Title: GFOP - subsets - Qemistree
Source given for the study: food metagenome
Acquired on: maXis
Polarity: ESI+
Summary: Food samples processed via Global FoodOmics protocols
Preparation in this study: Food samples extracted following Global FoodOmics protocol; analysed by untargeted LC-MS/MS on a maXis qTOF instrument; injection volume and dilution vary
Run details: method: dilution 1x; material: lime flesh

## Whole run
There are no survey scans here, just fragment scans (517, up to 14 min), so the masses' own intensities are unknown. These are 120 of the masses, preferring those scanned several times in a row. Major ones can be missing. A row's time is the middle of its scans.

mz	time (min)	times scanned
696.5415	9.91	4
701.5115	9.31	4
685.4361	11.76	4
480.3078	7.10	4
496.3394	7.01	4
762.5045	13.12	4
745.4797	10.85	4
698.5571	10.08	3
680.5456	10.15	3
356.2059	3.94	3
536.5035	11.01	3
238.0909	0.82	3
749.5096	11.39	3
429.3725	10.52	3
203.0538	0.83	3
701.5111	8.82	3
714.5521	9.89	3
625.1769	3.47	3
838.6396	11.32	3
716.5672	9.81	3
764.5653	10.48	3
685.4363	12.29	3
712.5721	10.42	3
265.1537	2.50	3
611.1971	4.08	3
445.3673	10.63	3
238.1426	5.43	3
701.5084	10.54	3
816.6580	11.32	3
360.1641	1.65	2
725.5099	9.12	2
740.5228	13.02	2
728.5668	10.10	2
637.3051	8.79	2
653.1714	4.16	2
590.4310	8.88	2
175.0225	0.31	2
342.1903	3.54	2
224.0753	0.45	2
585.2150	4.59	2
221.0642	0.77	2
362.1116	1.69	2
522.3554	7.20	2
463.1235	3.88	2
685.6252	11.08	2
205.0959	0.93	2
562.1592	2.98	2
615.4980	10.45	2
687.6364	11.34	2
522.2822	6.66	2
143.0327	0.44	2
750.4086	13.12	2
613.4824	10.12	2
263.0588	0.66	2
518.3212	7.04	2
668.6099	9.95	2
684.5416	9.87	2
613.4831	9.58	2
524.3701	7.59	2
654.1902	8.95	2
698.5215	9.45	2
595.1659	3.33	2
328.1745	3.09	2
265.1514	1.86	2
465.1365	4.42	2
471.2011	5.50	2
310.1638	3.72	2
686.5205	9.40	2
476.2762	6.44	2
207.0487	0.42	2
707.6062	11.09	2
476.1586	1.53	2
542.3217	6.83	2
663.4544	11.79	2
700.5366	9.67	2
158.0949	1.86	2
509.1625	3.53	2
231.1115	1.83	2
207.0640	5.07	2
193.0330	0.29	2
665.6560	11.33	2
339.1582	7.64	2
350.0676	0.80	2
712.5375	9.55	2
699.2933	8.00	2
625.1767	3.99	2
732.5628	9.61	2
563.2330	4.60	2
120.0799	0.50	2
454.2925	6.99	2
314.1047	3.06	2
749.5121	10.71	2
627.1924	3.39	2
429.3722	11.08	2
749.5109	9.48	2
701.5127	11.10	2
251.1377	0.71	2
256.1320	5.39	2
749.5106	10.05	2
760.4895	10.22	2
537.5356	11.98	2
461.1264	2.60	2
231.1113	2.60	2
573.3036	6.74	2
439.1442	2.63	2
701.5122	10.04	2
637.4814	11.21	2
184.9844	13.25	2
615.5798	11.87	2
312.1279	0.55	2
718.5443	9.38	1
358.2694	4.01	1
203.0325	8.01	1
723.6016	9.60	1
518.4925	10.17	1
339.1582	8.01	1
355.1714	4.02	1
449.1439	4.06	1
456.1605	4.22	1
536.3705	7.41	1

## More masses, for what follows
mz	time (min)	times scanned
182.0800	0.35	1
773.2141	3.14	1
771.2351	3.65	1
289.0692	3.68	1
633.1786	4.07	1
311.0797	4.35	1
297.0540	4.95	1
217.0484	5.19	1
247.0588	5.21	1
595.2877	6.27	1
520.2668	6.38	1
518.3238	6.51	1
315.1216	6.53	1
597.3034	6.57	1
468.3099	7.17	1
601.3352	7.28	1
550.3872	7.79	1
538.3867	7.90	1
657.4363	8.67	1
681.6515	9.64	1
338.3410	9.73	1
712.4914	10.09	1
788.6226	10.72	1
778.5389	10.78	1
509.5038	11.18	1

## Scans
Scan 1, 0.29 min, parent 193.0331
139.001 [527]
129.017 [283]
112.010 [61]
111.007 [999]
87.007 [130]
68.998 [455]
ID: C6H8O7, seen as [M+H]+. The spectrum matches Citric acid, O=C(O)CC(O)(CC(=O)O)C(=O)O (MSI level 2).
Peak assignments:
  129.017: C5H5O4+
  111.007: C5H3O3+
  87.007: C3H3O3+
  68.998: C3HO2+

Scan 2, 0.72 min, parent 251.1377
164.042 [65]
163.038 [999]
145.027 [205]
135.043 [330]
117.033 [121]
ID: [M+H]+ of C13H18N2O3, probably Caffeoyl putrescin, NCCCCNC(=O)C=Cc1ccc(O)c(O)c1. (p = 0.88).
Peak assignments:
  163.038: C9H7O3+ caffeoyl acylium
  135.043: C8H7O2+
  117.033: C8H5O+
Ranked candidates for C13H18N2O3 [M+H]+:
  Caffeoyl putrescin, NCCCCNC(=O)C=Cc1ccc(O)c(O)c1 0.88
  other 0.12

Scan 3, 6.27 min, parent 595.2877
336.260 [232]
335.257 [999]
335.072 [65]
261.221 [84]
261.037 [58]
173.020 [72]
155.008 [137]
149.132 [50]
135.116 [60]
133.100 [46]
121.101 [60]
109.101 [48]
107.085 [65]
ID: Probably LPI 18:3, C27H47O12P, as [M+H]+. (p = 0.78).
Peak assignments:
  335.257: C21H35O3+
  335.072: C9H20O11P+
  261.221: C18H29O+
  173.020: C3H10O6P+
  155.008: C3H8O5P+
  149.132: C11H17+
  135.116: C10H15+
  133.100: C10H13+
  121.101: C9H13+
  109.101: C8H13+
  107.085: C8H11+

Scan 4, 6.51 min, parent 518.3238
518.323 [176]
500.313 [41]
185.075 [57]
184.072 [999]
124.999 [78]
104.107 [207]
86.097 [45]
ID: LPC 18:3, C26H48NO7P, [M+H]+; lysophosphatidylcholine by its class-specific fragments.
Peak assignments:
  518.323: C26H49NO7P+ precursor
  500.313: C26H47NO6P+
  184.072: C5H15NO4P+
  124.999: C2H6O4P+
  104.107: C5H14NO+
  86.097: C5H12N+

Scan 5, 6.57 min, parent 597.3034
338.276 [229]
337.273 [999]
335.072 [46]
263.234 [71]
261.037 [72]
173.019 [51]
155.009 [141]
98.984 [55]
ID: A weak lead: LPI 18:2, C27H49O12P, [M+H]+. (p = 0.67).
Peak assignments:
  337.273: C21H37O3+
  335.072: C9H20O11P+
  263.234: C18H31O+
  173.019: C3H10O6P+
  155.009: C3H8O5P+
  98.984: H4O4P+

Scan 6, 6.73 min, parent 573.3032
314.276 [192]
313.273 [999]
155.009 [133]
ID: Probably LPI 16:0, C25H49O12P, as [M+H]+. (p = 0.90).
Peak assignments:
  313.273: C19H37O3+
  155.009: C3H8O5P+

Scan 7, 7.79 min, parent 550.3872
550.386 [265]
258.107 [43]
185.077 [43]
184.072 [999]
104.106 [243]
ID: [M+H]+ of LPC 20:1, C28H56NO7P (rule-based lipid annotation).
Peak assignments:
  550.386: C28H57NO7P+ precursor
  258.107: C8H21NO6P+
  184.072: C5H15NO4P+
  104.106: C5H14NO+

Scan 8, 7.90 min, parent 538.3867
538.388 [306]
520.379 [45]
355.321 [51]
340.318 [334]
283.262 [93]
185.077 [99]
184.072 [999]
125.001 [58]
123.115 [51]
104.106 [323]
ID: Fragments are those of a lysophosphatidylcholine. Mass fits LPC 19:0, C27H56NO7P, as [M+H]+. The spectrum gives chain length, not branching or attachment site.
Peak assignments:
  538.388: C27H57NO7P+ precursor
  340.318: C21H42NO2+
  283.262: C18H35O2+
  184.072: C5H15NO4P+
  123.115: C9H15+
  104.106: C5H14NO+

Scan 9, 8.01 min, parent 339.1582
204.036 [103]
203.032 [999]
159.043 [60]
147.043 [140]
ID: [M+H]+ of C21H22O4, probably Bergamottin, CC(C)=CCCC(C)=CCOc1c2ccoc2cc2oc(=O)ccc12. (p = 0.72).
Peak assignments:
  203.032: C11H7O4+
  159.043: C10H7O2+
  147.043: C9H7O2+
Ranked candidates for C21H22O4 [M+H]+:
  Bergamottin, CC(C)=CCCC(C)=CCOc1c2ccoc2cc2oc(=O)ccc12 0.72
  other 0.28

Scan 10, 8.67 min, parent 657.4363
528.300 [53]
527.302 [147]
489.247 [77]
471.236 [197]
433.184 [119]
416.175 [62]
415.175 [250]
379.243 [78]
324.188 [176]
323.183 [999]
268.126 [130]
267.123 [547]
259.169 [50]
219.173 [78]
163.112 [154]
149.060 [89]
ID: [M+H]+ of C39H60O8; best candidate, uncertain: CC(C)(C)c1cc(CCC(=O)OCC(CO)(CO)COC(=O)CCc2cc(C(C)(C)C)c(O)c(C(C)(C)C)c2)cc(C(C)(C)C)c1O. (p = 0.64). Class: Benzene and substituted derivatives.
Peak assignments:
  489.247: C27H37O8+
  471.236: C27H35O7+
  433.184: C23H29O8+
  415.175: C23H27O7+
  379.243: C22H35O5+
  323.183: C18H27O5+
  267.123: C14H19O5+
  259.169: C17H23O2+
  219.173: C15H23O+
  163.112: C11H15O+
  149.060: C9H9O2+
Ranked candidates for C39H60O8 [M+H]+:
  CC(C)(C)c1cc(CCC(=O)OCC(CO)(CO)COC(=O)CCc2cc(C(C)(C)C)c(O)c(C(C)(C)C)c2)cc(C(C)(C)C)c1O 0.64
  CC(C)(C)c1cc(CCC(=O)OCC(C)(COC(=O)CCc2cc(C(C)(C)C)c(O)c(C(C)(C)C)c2)C(O)O)cc(C(C)(C)C)c1O 0.07
  other 0.29

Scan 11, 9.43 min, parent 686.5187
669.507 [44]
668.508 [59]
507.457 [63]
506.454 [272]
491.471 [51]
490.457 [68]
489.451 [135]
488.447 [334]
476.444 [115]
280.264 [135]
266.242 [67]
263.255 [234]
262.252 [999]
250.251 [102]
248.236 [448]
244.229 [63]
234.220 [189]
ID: A weak lead: HexCer 32:2;O3, C38H71NO9, [M+H]+. (p = 0.60).
Peak assignments:
  668.508: C38H70NO8+
  506.454: C32H60NO3+
  490.457: C32H60NO2+
  488.447: C32H58NO2+
  476.444: C31H58NO2+
  280.264: C18H34NO+
  262.252: C18H32N+
  250.251: C17H32N+
  248.236: C17H30N+
  234.220: C16H28N+

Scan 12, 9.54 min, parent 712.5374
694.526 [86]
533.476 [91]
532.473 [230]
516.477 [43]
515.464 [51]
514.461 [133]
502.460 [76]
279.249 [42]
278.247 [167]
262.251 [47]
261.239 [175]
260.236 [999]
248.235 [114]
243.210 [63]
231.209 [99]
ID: A weak lead: HexCer 34:3;O3, C40H73NO9, [M+H]+. (p = 0.60).
Peak assignments:
  694.526: C40H72NO8+
  532.473: C34H62NO3+
  516.477: C34H62NO2+
  514.461: C34H60NO2+
  502.460: C33H60NO2+
  278.247: C18H32NO+
  262.251: C18H32N+
  260.236: C18H30N+
  248.235: C17H30N+
  243.210: C18H27+
  231.209: C17H27+

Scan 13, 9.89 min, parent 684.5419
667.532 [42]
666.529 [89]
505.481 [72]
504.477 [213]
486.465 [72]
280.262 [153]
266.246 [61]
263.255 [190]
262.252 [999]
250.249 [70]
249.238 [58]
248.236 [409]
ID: A weak lead: HexCer 33:2;O2, C39H73NO8, [M+H]+. (p = 0.61).
Peak assignments:
  666.529: C39H72NO7+
  504.477: C33H62NO2+
  486.465: C33H60NO+
  280.262: C18H34NO+
  266.246: C17H32NO+
  262.252: C18H32N+
  250.249: C17H32N+
  248.236: C17H30N+

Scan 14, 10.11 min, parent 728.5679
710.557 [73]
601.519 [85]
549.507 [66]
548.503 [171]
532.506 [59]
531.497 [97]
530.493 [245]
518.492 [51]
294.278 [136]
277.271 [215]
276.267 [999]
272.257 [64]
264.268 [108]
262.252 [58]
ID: [M+H]+ of HexCer 35:2;O3, C41H77NO9. (p = 0.93).
Peak assignments:
  710.557: C41H76NO8+
  601.519: C39H69O4+
  548.503: C35H66NO3+
  532.506: C35H66NO2+
  530.493: C35H64NO2+
  518.492: C34H64NO2+
  294.278: C19H36NO+
  276.267: C19H34N+
  272.257: C16H34NO2+
  264.268: C18H34N+
  262.252: C18H32N+

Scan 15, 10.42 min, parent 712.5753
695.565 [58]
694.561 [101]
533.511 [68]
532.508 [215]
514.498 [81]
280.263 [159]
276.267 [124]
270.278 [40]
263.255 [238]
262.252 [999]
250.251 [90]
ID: A weak lead: HexCer 35:2;O2, C41H77NO8, [M+H]+. (p = 0.59).
Peak assignments:
  694.561: C41H76NO7+
  532.508: C35H66NO2+
  514.498: C35H64NO+
  280.263: C18H34NO+
  276.267: C19H34N+
  270.278: C17H36NO+
  262.252: C18H32N+
  250.251: C17H32N+

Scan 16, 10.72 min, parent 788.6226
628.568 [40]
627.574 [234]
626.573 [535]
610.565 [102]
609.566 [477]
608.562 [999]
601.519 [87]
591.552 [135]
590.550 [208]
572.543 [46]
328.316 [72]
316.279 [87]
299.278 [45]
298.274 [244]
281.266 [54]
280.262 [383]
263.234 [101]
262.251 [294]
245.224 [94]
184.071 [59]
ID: A weak lead: HexCer 38:1;O4, C44H85NO10, [M+H]+. (p = 0.63).
Peak assignments:
  628.568: C41H74NO3+
  626.573: C38H76NO5+
  608.562: C38H74NO4+
  590.550: C38H72NO3+
  328.316: C20H42NO2+
  298.274: C18H36NO2+
  280.262: C18H34NO+
  263.234: C18H31O+
  262.251: C18H32N+
  245.224: C18H29+

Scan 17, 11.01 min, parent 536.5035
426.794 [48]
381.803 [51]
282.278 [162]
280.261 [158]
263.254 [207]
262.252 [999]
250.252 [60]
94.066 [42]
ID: A weak lead: Cer 34:2;O2, C34H65NO3, [M+H]+. (p = 0.53).
Peak assignments:
  282.278: C18H36NO+
  280.261: C18H34NO+
  262.252: C18H32N+
  250.252: C17H32N+
  94.066: C6H8N+

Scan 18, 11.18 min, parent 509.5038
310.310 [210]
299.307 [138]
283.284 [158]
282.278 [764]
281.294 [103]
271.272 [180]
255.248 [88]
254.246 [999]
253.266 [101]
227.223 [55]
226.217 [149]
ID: [M+H]+ of C32H64N2O2; a weak lead is N-[2-(tetradecanoylamino)ethyl]hexadecanamide, CCCCCCCCCCCCCCCC(=O)NCCNC(=O)CCCCCCCCCCCCC or something close to it. (p = 0.50). Class: Fatty Acyls.
Peak assignments:
  310.310: C20H40NO+
  282.278: C18H36NO+
  281.294: C18H37N2+
  271.272: C16H35N2O+
  254.246: C16H32NO+
  226.217: C14H28NO+

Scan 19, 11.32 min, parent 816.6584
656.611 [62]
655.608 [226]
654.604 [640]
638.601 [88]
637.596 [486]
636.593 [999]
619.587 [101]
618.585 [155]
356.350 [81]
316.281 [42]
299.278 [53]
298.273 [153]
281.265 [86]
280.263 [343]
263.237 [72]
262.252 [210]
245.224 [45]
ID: A weak lead: HexCer 40:1;O4, C46H89NO10, [M+H]+. This scan alone may not settle the call. (p = 0.60).
Peak assignments:
  654.604: C40H80NO5+
  636.593: C40H78NO4+
  356.350: C22H46NO2+
  316.281: C18H38NO3+
  298.273: C18H36NO2+
  280.263: C18H34NO+
  263.237: C18H31O+
  262.252: C18H32N+
  245.224: C18H29+

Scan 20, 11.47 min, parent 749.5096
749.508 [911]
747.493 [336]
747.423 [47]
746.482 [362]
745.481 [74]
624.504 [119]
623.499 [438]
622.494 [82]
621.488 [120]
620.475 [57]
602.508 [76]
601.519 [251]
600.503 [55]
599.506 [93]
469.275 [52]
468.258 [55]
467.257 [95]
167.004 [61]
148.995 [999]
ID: [M+Na]+ of C41H75O8P; a weak lead is CCCCCC=CCC=CCCCCCCCC(=O)OC(COC(=O)CCCCCCCC=CCCCCCCCC)COP(=O)(O)OCC or something close to it. (p = 0.51). Class: Glycerophospholipids.
Peak assignments:
  749.508: C41H75NaO8P+ precursor
  601.519: C39H69O4+
  148.995: C2H7NaO4P+

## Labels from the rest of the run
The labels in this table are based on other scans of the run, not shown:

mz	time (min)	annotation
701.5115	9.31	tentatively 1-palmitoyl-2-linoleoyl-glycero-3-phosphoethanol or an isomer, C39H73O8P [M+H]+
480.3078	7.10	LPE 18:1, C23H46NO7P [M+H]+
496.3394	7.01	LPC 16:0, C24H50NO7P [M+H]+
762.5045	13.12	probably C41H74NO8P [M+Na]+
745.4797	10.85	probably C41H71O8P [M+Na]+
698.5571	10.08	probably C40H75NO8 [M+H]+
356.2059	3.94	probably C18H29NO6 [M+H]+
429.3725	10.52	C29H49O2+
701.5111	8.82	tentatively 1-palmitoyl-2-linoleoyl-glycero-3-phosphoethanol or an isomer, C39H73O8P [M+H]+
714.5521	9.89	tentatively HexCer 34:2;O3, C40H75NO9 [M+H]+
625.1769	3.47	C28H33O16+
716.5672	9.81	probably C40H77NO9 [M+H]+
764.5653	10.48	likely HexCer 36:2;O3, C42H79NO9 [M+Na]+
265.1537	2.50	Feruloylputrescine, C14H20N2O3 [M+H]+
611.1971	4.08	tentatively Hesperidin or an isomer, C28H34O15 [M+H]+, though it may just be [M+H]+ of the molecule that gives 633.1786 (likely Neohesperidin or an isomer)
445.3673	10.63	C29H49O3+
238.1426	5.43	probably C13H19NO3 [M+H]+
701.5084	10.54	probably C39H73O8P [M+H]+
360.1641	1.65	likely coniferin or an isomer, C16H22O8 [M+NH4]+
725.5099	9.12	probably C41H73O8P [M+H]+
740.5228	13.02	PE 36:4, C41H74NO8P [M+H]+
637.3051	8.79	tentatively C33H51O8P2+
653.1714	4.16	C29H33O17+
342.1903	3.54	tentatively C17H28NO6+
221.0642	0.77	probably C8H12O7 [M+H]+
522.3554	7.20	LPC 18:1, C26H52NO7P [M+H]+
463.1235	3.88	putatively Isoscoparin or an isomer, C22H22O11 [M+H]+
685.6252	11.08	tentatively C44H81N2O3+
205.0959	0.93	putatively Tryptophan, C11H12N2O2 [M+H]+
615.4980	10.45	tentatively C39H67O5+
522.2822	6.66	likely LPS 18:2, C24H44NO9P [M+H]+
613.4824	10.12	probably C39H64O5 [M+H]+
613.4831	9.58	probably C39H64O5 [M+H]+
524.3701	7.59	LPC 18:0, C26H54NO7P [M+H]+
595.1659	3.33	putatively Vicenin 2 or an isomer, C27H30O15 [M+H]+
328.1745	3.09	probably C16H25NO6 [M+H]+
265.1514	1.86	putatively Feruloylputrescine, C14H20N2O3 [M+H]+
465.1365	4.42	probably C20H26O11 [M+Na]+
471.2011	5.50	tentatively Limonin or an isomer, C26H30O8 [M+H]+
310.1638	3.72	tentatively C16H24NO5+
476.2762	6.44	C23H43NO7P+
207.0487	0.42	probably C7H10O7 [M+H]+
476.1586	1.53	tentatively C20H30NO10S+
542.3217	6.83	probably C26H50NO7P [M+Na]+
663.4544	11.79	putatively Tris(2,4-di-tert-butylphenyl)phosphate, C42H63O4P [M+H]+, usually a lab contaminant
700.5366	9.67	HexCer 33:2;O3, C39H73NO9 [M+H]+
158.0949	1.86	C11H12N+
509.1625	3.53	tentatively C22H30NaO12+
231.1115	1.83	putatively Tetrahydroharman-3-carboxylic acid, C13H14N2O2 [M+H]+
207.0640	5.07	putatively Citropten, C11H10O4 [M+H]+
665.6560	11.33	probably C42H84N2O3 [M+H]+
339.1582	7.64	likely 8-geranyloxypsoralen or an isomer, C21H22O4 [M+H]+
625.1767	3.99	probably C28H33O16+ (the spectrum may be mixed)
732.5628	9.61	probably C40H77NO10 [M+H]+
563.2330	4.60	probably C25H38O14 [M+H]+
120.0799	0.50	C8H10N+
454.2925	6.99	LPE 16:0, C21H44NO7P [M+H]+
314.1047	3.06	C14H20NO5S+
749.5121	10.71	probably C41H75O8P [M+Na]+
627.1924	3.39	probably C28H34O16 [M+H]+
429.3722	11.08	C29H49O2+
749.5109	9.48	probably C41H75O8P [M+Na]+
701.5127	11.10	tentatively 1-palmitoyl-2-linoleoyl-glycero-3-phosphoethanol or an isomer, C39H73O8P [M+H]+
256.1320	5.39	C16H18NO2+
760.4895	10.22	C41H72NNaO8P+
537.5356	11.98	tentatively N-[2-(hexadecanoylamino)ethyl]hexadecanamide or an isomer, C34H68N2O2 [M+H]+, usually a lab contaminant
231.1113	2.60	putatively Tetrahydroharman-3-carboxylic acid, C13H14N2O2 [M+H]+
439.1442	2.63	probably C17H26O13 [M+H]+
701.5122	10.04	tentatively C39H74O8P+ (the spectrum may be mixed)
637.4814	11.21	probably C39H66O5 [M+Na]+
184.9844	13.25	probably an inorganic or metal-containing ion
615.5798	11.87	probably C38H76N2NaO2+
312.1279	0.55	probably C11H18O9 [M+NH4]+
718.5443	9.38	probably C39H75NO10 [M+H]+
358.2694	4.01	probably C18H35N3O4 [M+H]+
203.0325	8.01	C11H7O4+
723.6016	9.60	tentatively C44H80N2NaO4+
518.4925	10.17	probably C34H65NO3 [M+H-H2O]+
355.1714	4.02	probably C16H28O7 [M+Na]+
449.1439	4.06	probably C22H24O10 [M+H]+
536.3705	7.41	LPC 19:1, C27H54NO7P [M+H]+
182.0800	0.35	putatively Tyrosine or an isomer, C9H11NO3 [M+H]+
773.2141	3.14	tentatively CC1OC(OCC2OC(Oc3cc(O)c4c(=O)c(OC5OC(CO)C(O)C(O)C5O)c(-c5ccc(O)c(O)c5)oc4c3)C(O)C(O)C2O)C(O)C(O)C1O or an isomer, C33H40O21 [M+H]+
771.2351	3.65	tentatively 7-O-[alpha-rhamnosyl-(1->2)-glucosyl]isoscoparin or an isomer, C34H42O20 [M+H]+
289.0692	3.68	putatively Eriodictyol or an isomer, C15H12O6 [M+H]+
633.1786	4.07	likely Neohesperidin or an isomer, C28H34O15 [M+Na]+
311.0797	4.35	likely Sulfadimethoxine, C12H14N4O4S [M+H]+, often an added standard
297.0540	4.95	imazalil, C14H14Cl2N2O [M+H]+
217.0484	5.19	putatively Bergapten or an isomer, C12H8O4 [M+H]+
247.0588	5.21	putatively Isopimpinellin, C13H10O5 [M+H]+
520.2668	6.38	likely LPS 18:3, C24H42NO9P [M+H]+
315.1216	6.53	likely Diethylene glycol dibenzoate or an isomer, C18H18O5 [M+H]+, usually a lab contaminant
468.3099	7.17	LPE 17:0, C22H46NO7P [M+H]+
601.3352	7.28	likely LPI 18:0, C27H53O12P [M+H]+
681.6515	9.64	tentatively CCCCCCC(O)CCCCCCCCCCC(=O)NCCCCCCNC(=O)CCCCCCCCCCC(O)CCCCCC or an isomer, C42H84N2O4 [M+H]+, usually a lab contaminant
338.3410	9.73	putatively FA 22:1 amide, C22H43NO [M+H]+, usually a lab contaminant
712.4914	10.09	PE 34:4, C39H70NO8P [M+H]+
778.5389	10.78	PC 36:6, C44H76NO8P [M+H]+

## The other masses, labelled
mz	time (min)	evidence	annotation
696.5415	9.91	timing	probably [M+H-H2O]+ of the molecule that gives 714.5521 (tentatively HexCer 34:2;O3)
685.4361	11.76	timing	probably [M+Na]+ of the molecule that gives 663.4544 (putatively Tris(2,4-di-tert-butylphenyl)phosphate), usually a lab contaminant
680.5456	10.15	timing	probably [M+H-H2O]+ of the molecule that gives 698.5571 (C40H75NO8)
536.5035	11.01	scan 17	tentatively Cer 34:2;O2, C34H65NO3 [M+H]+
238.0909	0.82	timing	probably [M+NH4]+ of the molecule that gives 221.0642 (C8H12O7)
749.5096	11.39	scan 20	tentatively CCCCCC=CCC=CCCCCCCCC(=O)OC(COC(=O)CCCCCCCC=CCCCCCCCC)COP(=O)(O)OCC or an isomer, C41H75O8P [M+Na]+
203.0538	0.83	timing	probably [M+H-H2O]+ of the molecule that gives 221.0642 (C8H12O7)
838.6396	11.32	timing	probably [M+Na]+ of the molecule that gives 816.6580 (tentatively HexCer 40:1;O4)
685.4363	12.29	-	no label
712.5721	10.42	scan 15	tentatively HexCer 35:2;O2, C41H77NO8 [M+H]+
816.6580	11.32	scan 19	tentatively HexCer 40:1;O4, C46H89NO10 [M+H]+
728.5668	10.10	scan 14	HexCer 35:2;O3, C41H77NO9 [M+H]+
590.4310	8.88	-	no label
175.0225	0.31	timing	probably [M+H-H2O]+ of the molecule that gives 193.0330 (putatively Citric acid)
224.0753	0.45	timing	probably [M+NH4]+ of the molecule that gives 207.0487 (C7H10O7)
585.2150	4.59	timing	probably [M+Na]+ of the molecule that gives 563.2330 (C25H38O14)
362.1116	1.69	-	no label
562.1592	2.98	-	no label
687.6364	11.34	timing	probably [M+Na]+ of the molecule that gives 665.6560 (C42H84N2O3)
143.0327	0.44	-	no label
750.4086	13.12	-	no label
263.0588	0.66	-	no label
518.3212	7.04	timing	probably [M+Na]+ of the molecule that gives 496.3394 (LPC 16:0)
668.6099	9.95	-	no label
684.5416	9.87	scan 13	tentatively HexCer 33:2;O2, C39H73NO8 [M+H]+
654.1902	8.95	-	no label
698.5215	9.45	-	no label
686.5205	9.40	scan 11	tentatively HexCer 32:2;O3, C38H71NO9 [M+H]+
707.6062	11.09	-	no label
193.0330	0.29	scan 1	putatively Citric acid, C6H8O7 [M+H]+
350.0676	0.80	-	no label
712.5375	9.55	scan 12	tentatively HexCer 34:3;O3, C40H73NO9 [M+H]+
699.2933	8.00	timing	probably [2M+Na]+ of the molecule that gives 339.1582 (likely Bergamottin)
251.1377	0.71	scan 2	likely Caffeoyl putrescin, C13H18N2O3 [M+H]+
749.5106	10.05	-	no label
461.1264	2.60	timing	probably [M+Na]+ of the molecule that gives 439.1442 (C17H26O13)
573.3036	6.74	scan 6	likely LPI 16:0, C25H49O12P [M+H]+
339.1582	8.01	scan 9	likely Bergamottin, C21H22O4 [M+H]+
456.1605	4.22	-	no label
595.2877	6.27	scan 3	likely LPI 18:3, C27H47O12P [M+H]+
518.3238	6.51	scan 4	LPC 18:3, C26H48NO7P [M+H]+
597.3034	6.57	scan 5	tentatively LPI 18:2, C27H49O12P [M+H]+
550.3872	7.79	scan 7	LPC 20:1, C28H56NO7P [M+H]+
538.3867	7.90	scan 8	LPC 19:0, C27H56NO7P [M+H]+
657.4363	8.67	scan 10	tentatively CC(C)(C)c1cc(CCC(=O)OCC(CO)(CO)COC(=O)CCc2cc(C(C)(C)C)c(O)c(C(C)(C)C)c2)cc(C(C)(C)C)c1O, C39H60O8 [M+H]+, usually a lab contaminant
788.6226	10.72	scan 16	tentatively HexCer 38:1;O4, C44H85NO10 [M+H]+
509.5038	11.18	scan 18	tentatively N-[2-(tetradecanoylamino)ethyl]hexadecanamide or an isomer, C32H64N2O2 [M+H]+, usually a lab contaminant

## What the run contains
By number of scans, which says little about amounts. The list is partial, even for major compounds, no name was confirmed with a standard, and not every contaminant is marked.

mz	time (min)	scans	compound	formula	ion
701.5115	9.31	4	tentatively 1-palmitoyl-2-linoleoyl-glycero-3-phosphoethanol or an isomer	C39H73O8P	[M+H]+
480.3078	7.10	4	LPE 18:1	C23H46NO7P	[M+H]+
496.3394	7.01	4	LPC 16:0	C24H50NO7P	[M+H]+
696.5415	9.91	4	tentatively HexCer 34:2;O3	C40H75NO9	probably [M+H-H2O]+
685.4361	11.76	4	putatively Tris(2,4-di-tert-butylphenyl)phosphate, usually a lab contaminant	C42H63O4P	probably [M+Na]+
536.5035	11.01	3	tentatively Cer 34:2;O2	C34H65NO3	[M+H]+
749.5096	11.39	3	tentatively CCCCCC=CCC=CCCCCCCCC(=O)OC(COC(=O)CCCCCCCC=CCCCCCCCC)COP(=O)(O)OCC or an isomer	C41H75O8P	[M+Na]+
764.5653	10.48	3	likely HexCer 36:2;O3	C42H79NO9	[M+Na]+
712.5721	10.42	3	tentatively HexCer 35:2;O2	C41H77NO8	[M+H]+
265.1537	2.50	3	Feruloylputrescine	C14H20N2O3	[M+H]+
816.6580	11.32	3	tentatively HexCer 40:1;O4	C46H89NO10	[M+H]+
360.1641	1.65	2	likely coniferin or an isomer	C16H22O8	[M+NH4]+
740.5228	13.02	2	PE 36:4	C41H74NO8P	[M+H]+
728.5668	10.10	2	HexCer 35:2;O3	C41H77NO9	[M+H]+
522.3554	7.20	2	LPC 18:1	C26H52NO7P	[M+H]+
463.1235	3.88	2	putatively Isoscoparin or an isomer	C22H22O11	[M+H]+
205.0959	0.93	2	putatively Tryptophan	C11H12N2O2	[M+H]+
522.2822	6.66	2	likely LPS 18:2	C24H44NO9P	[M+H]+
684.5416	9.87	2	tentatively HexCer 33:2;O2	C39H73NO8	[M+H]+
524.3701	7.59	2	LPC 18:0	C26H54NO7P	[M+H]+
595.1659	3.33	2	putatively Vicenin 2 or an isomer	C27H30O15	[M+H]+
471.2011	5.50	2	tentatively Limonin or an isomer	C26H30O8	[M+H]+
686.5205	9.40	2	tentatively HexCer 32:2;O3	C38H71NO9	[M+H]+
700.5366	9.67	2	HexCer 33:2;O3	C39H73NO9	[M+H]+
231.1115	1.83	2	putatively Tetrahydroharman-3-carboxylic acid	C13H14N2O2	[M+H]+
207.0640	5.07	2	putatively Citropten	C11H10O4	[M+H]+
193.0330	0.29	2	putatively Citric acid	C6H8O7	[M+H]+
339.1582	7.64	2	likely 8-geranyloxypsoralen or an isomer	C21H22O4	[M+H]+
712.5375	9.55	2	tentatively HexCer 34:3;O3	C40H73NO9	[M+H]+
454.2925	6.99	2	LPE 16:0	C21H44NO7P	[M+H]+
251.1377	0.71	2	likely Caffeoyl putrescin	C13H18N2O3	[M+H]+
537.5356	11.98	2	tentatively N-[2-(hexadecanoylamino)ethyl]hexadecanamide or an isomer, usually a lab contaminant	C34H68N2O2	[M+H]+
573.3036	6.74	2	likely LPI 16:0	C25H49O12P	[M+H]+
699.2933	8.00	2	likely Bergamottin	C21H22O4	probably [2M+Na]+
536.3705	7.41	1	LPC 19:1	C27H54NO7P	[M+H]+
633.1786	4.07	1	likely Neohesperidin or an isomer	C28H34O15	[M+Na]+
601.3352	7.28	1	likely LPI 18:0	C27H53O12P	[M+H]+
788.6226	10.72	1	tentatively HexCer 38:1;O4	C44H85NO10	[M+H]+
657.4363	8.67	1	tentatively CC(C)(C)c1cc(CCC(=O)OCC(CO)(CO)COC(=O)CCc2cc(C(C)(C)C)c(O)c(C(C)(C)C)c2)cc(C(C)(C)C)c1O, usually a lab contaminant	C39H60O8	[M+H]+
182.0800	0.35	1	putatively Tyrosine or an isomer	C9H11NO3	[M+H]+
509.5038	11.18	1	tentatively N-[2-(tetradecanoylamino)ethyl]hexadecanamide or an isomer, usually a lab contaminant	C32H64N2O2	[M+H]+
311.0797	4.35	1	likely Sulfadimethoxine, often an added standard	C12H14N4O4S	[M+H]+
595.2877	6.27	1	likely LPI 18:3	C27H47O12P	[M+H]+
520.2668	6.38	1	likely LPS 18:3	C24H42NO9P	[M+H]+
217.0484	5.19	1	putatively Bergapten or an isomer	C12H8O4	[M+H]+
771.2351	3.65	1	tentatively 7-O-[alpha-rhamnosyl-(1->2)-glucosyl]isoscoparin or an isomer	C34H42O20	[M+H]+
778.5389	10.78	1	PC 36:6	C44H76NO8P	[M+H]+
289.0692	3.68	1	putatively Eriodictyol or an isomer	C15H12O6	[M+H]+
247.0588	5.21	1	putatively Isopimpinellin	C13H10O5	[M+H]+
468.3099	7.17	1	LPE 17:0	C22H46NO7P	[M+H]+
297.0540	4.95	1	imazalil	C14H14Cl2N2O	[M+H]+
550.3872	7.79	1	LPC 20:1	C28H56NO7P	[M+H]+
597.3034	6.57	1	tentatively LPI 18:2	C27H49O12P	[M+H]+
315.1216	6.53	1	likely Diethylene glycol dibenzoate or an isomer, usually a lab contaminant	C18H18O5	[M+H]+
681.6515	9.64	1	tentatively CCCCCCC(O)CCCCCCCCCCC(=O)NCCCCCCNC(=O)CCCCCCCCCCC(O)CCCCCC or an isomer, usually a lab contaminant	C42H84N2O4	[M+H]+
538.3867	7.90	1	LPC 19:0	C27H56NO7P	[M+H]+
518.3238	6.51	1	LPC 18:3	C26H48NO7P	[M+H]+
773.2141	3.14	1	tentatively CC1OC(OCC2OC(Oc3cc(O)c4c(=O)c(OC5OC(CO)C(O)C(O)C5O)c(-c5ccc(O)c(O)c5)oc4c3)C(O)C(O)C2O)C(O)C(O)C1O or an isomer	C33H40O21	[M+H]+
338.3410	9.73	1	putatively FA 22:1 amide, usually a lab contaminant	C22H43NO	[M+H]+
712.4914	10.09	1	PE 34:4	C39H70NO8P	[M+H]+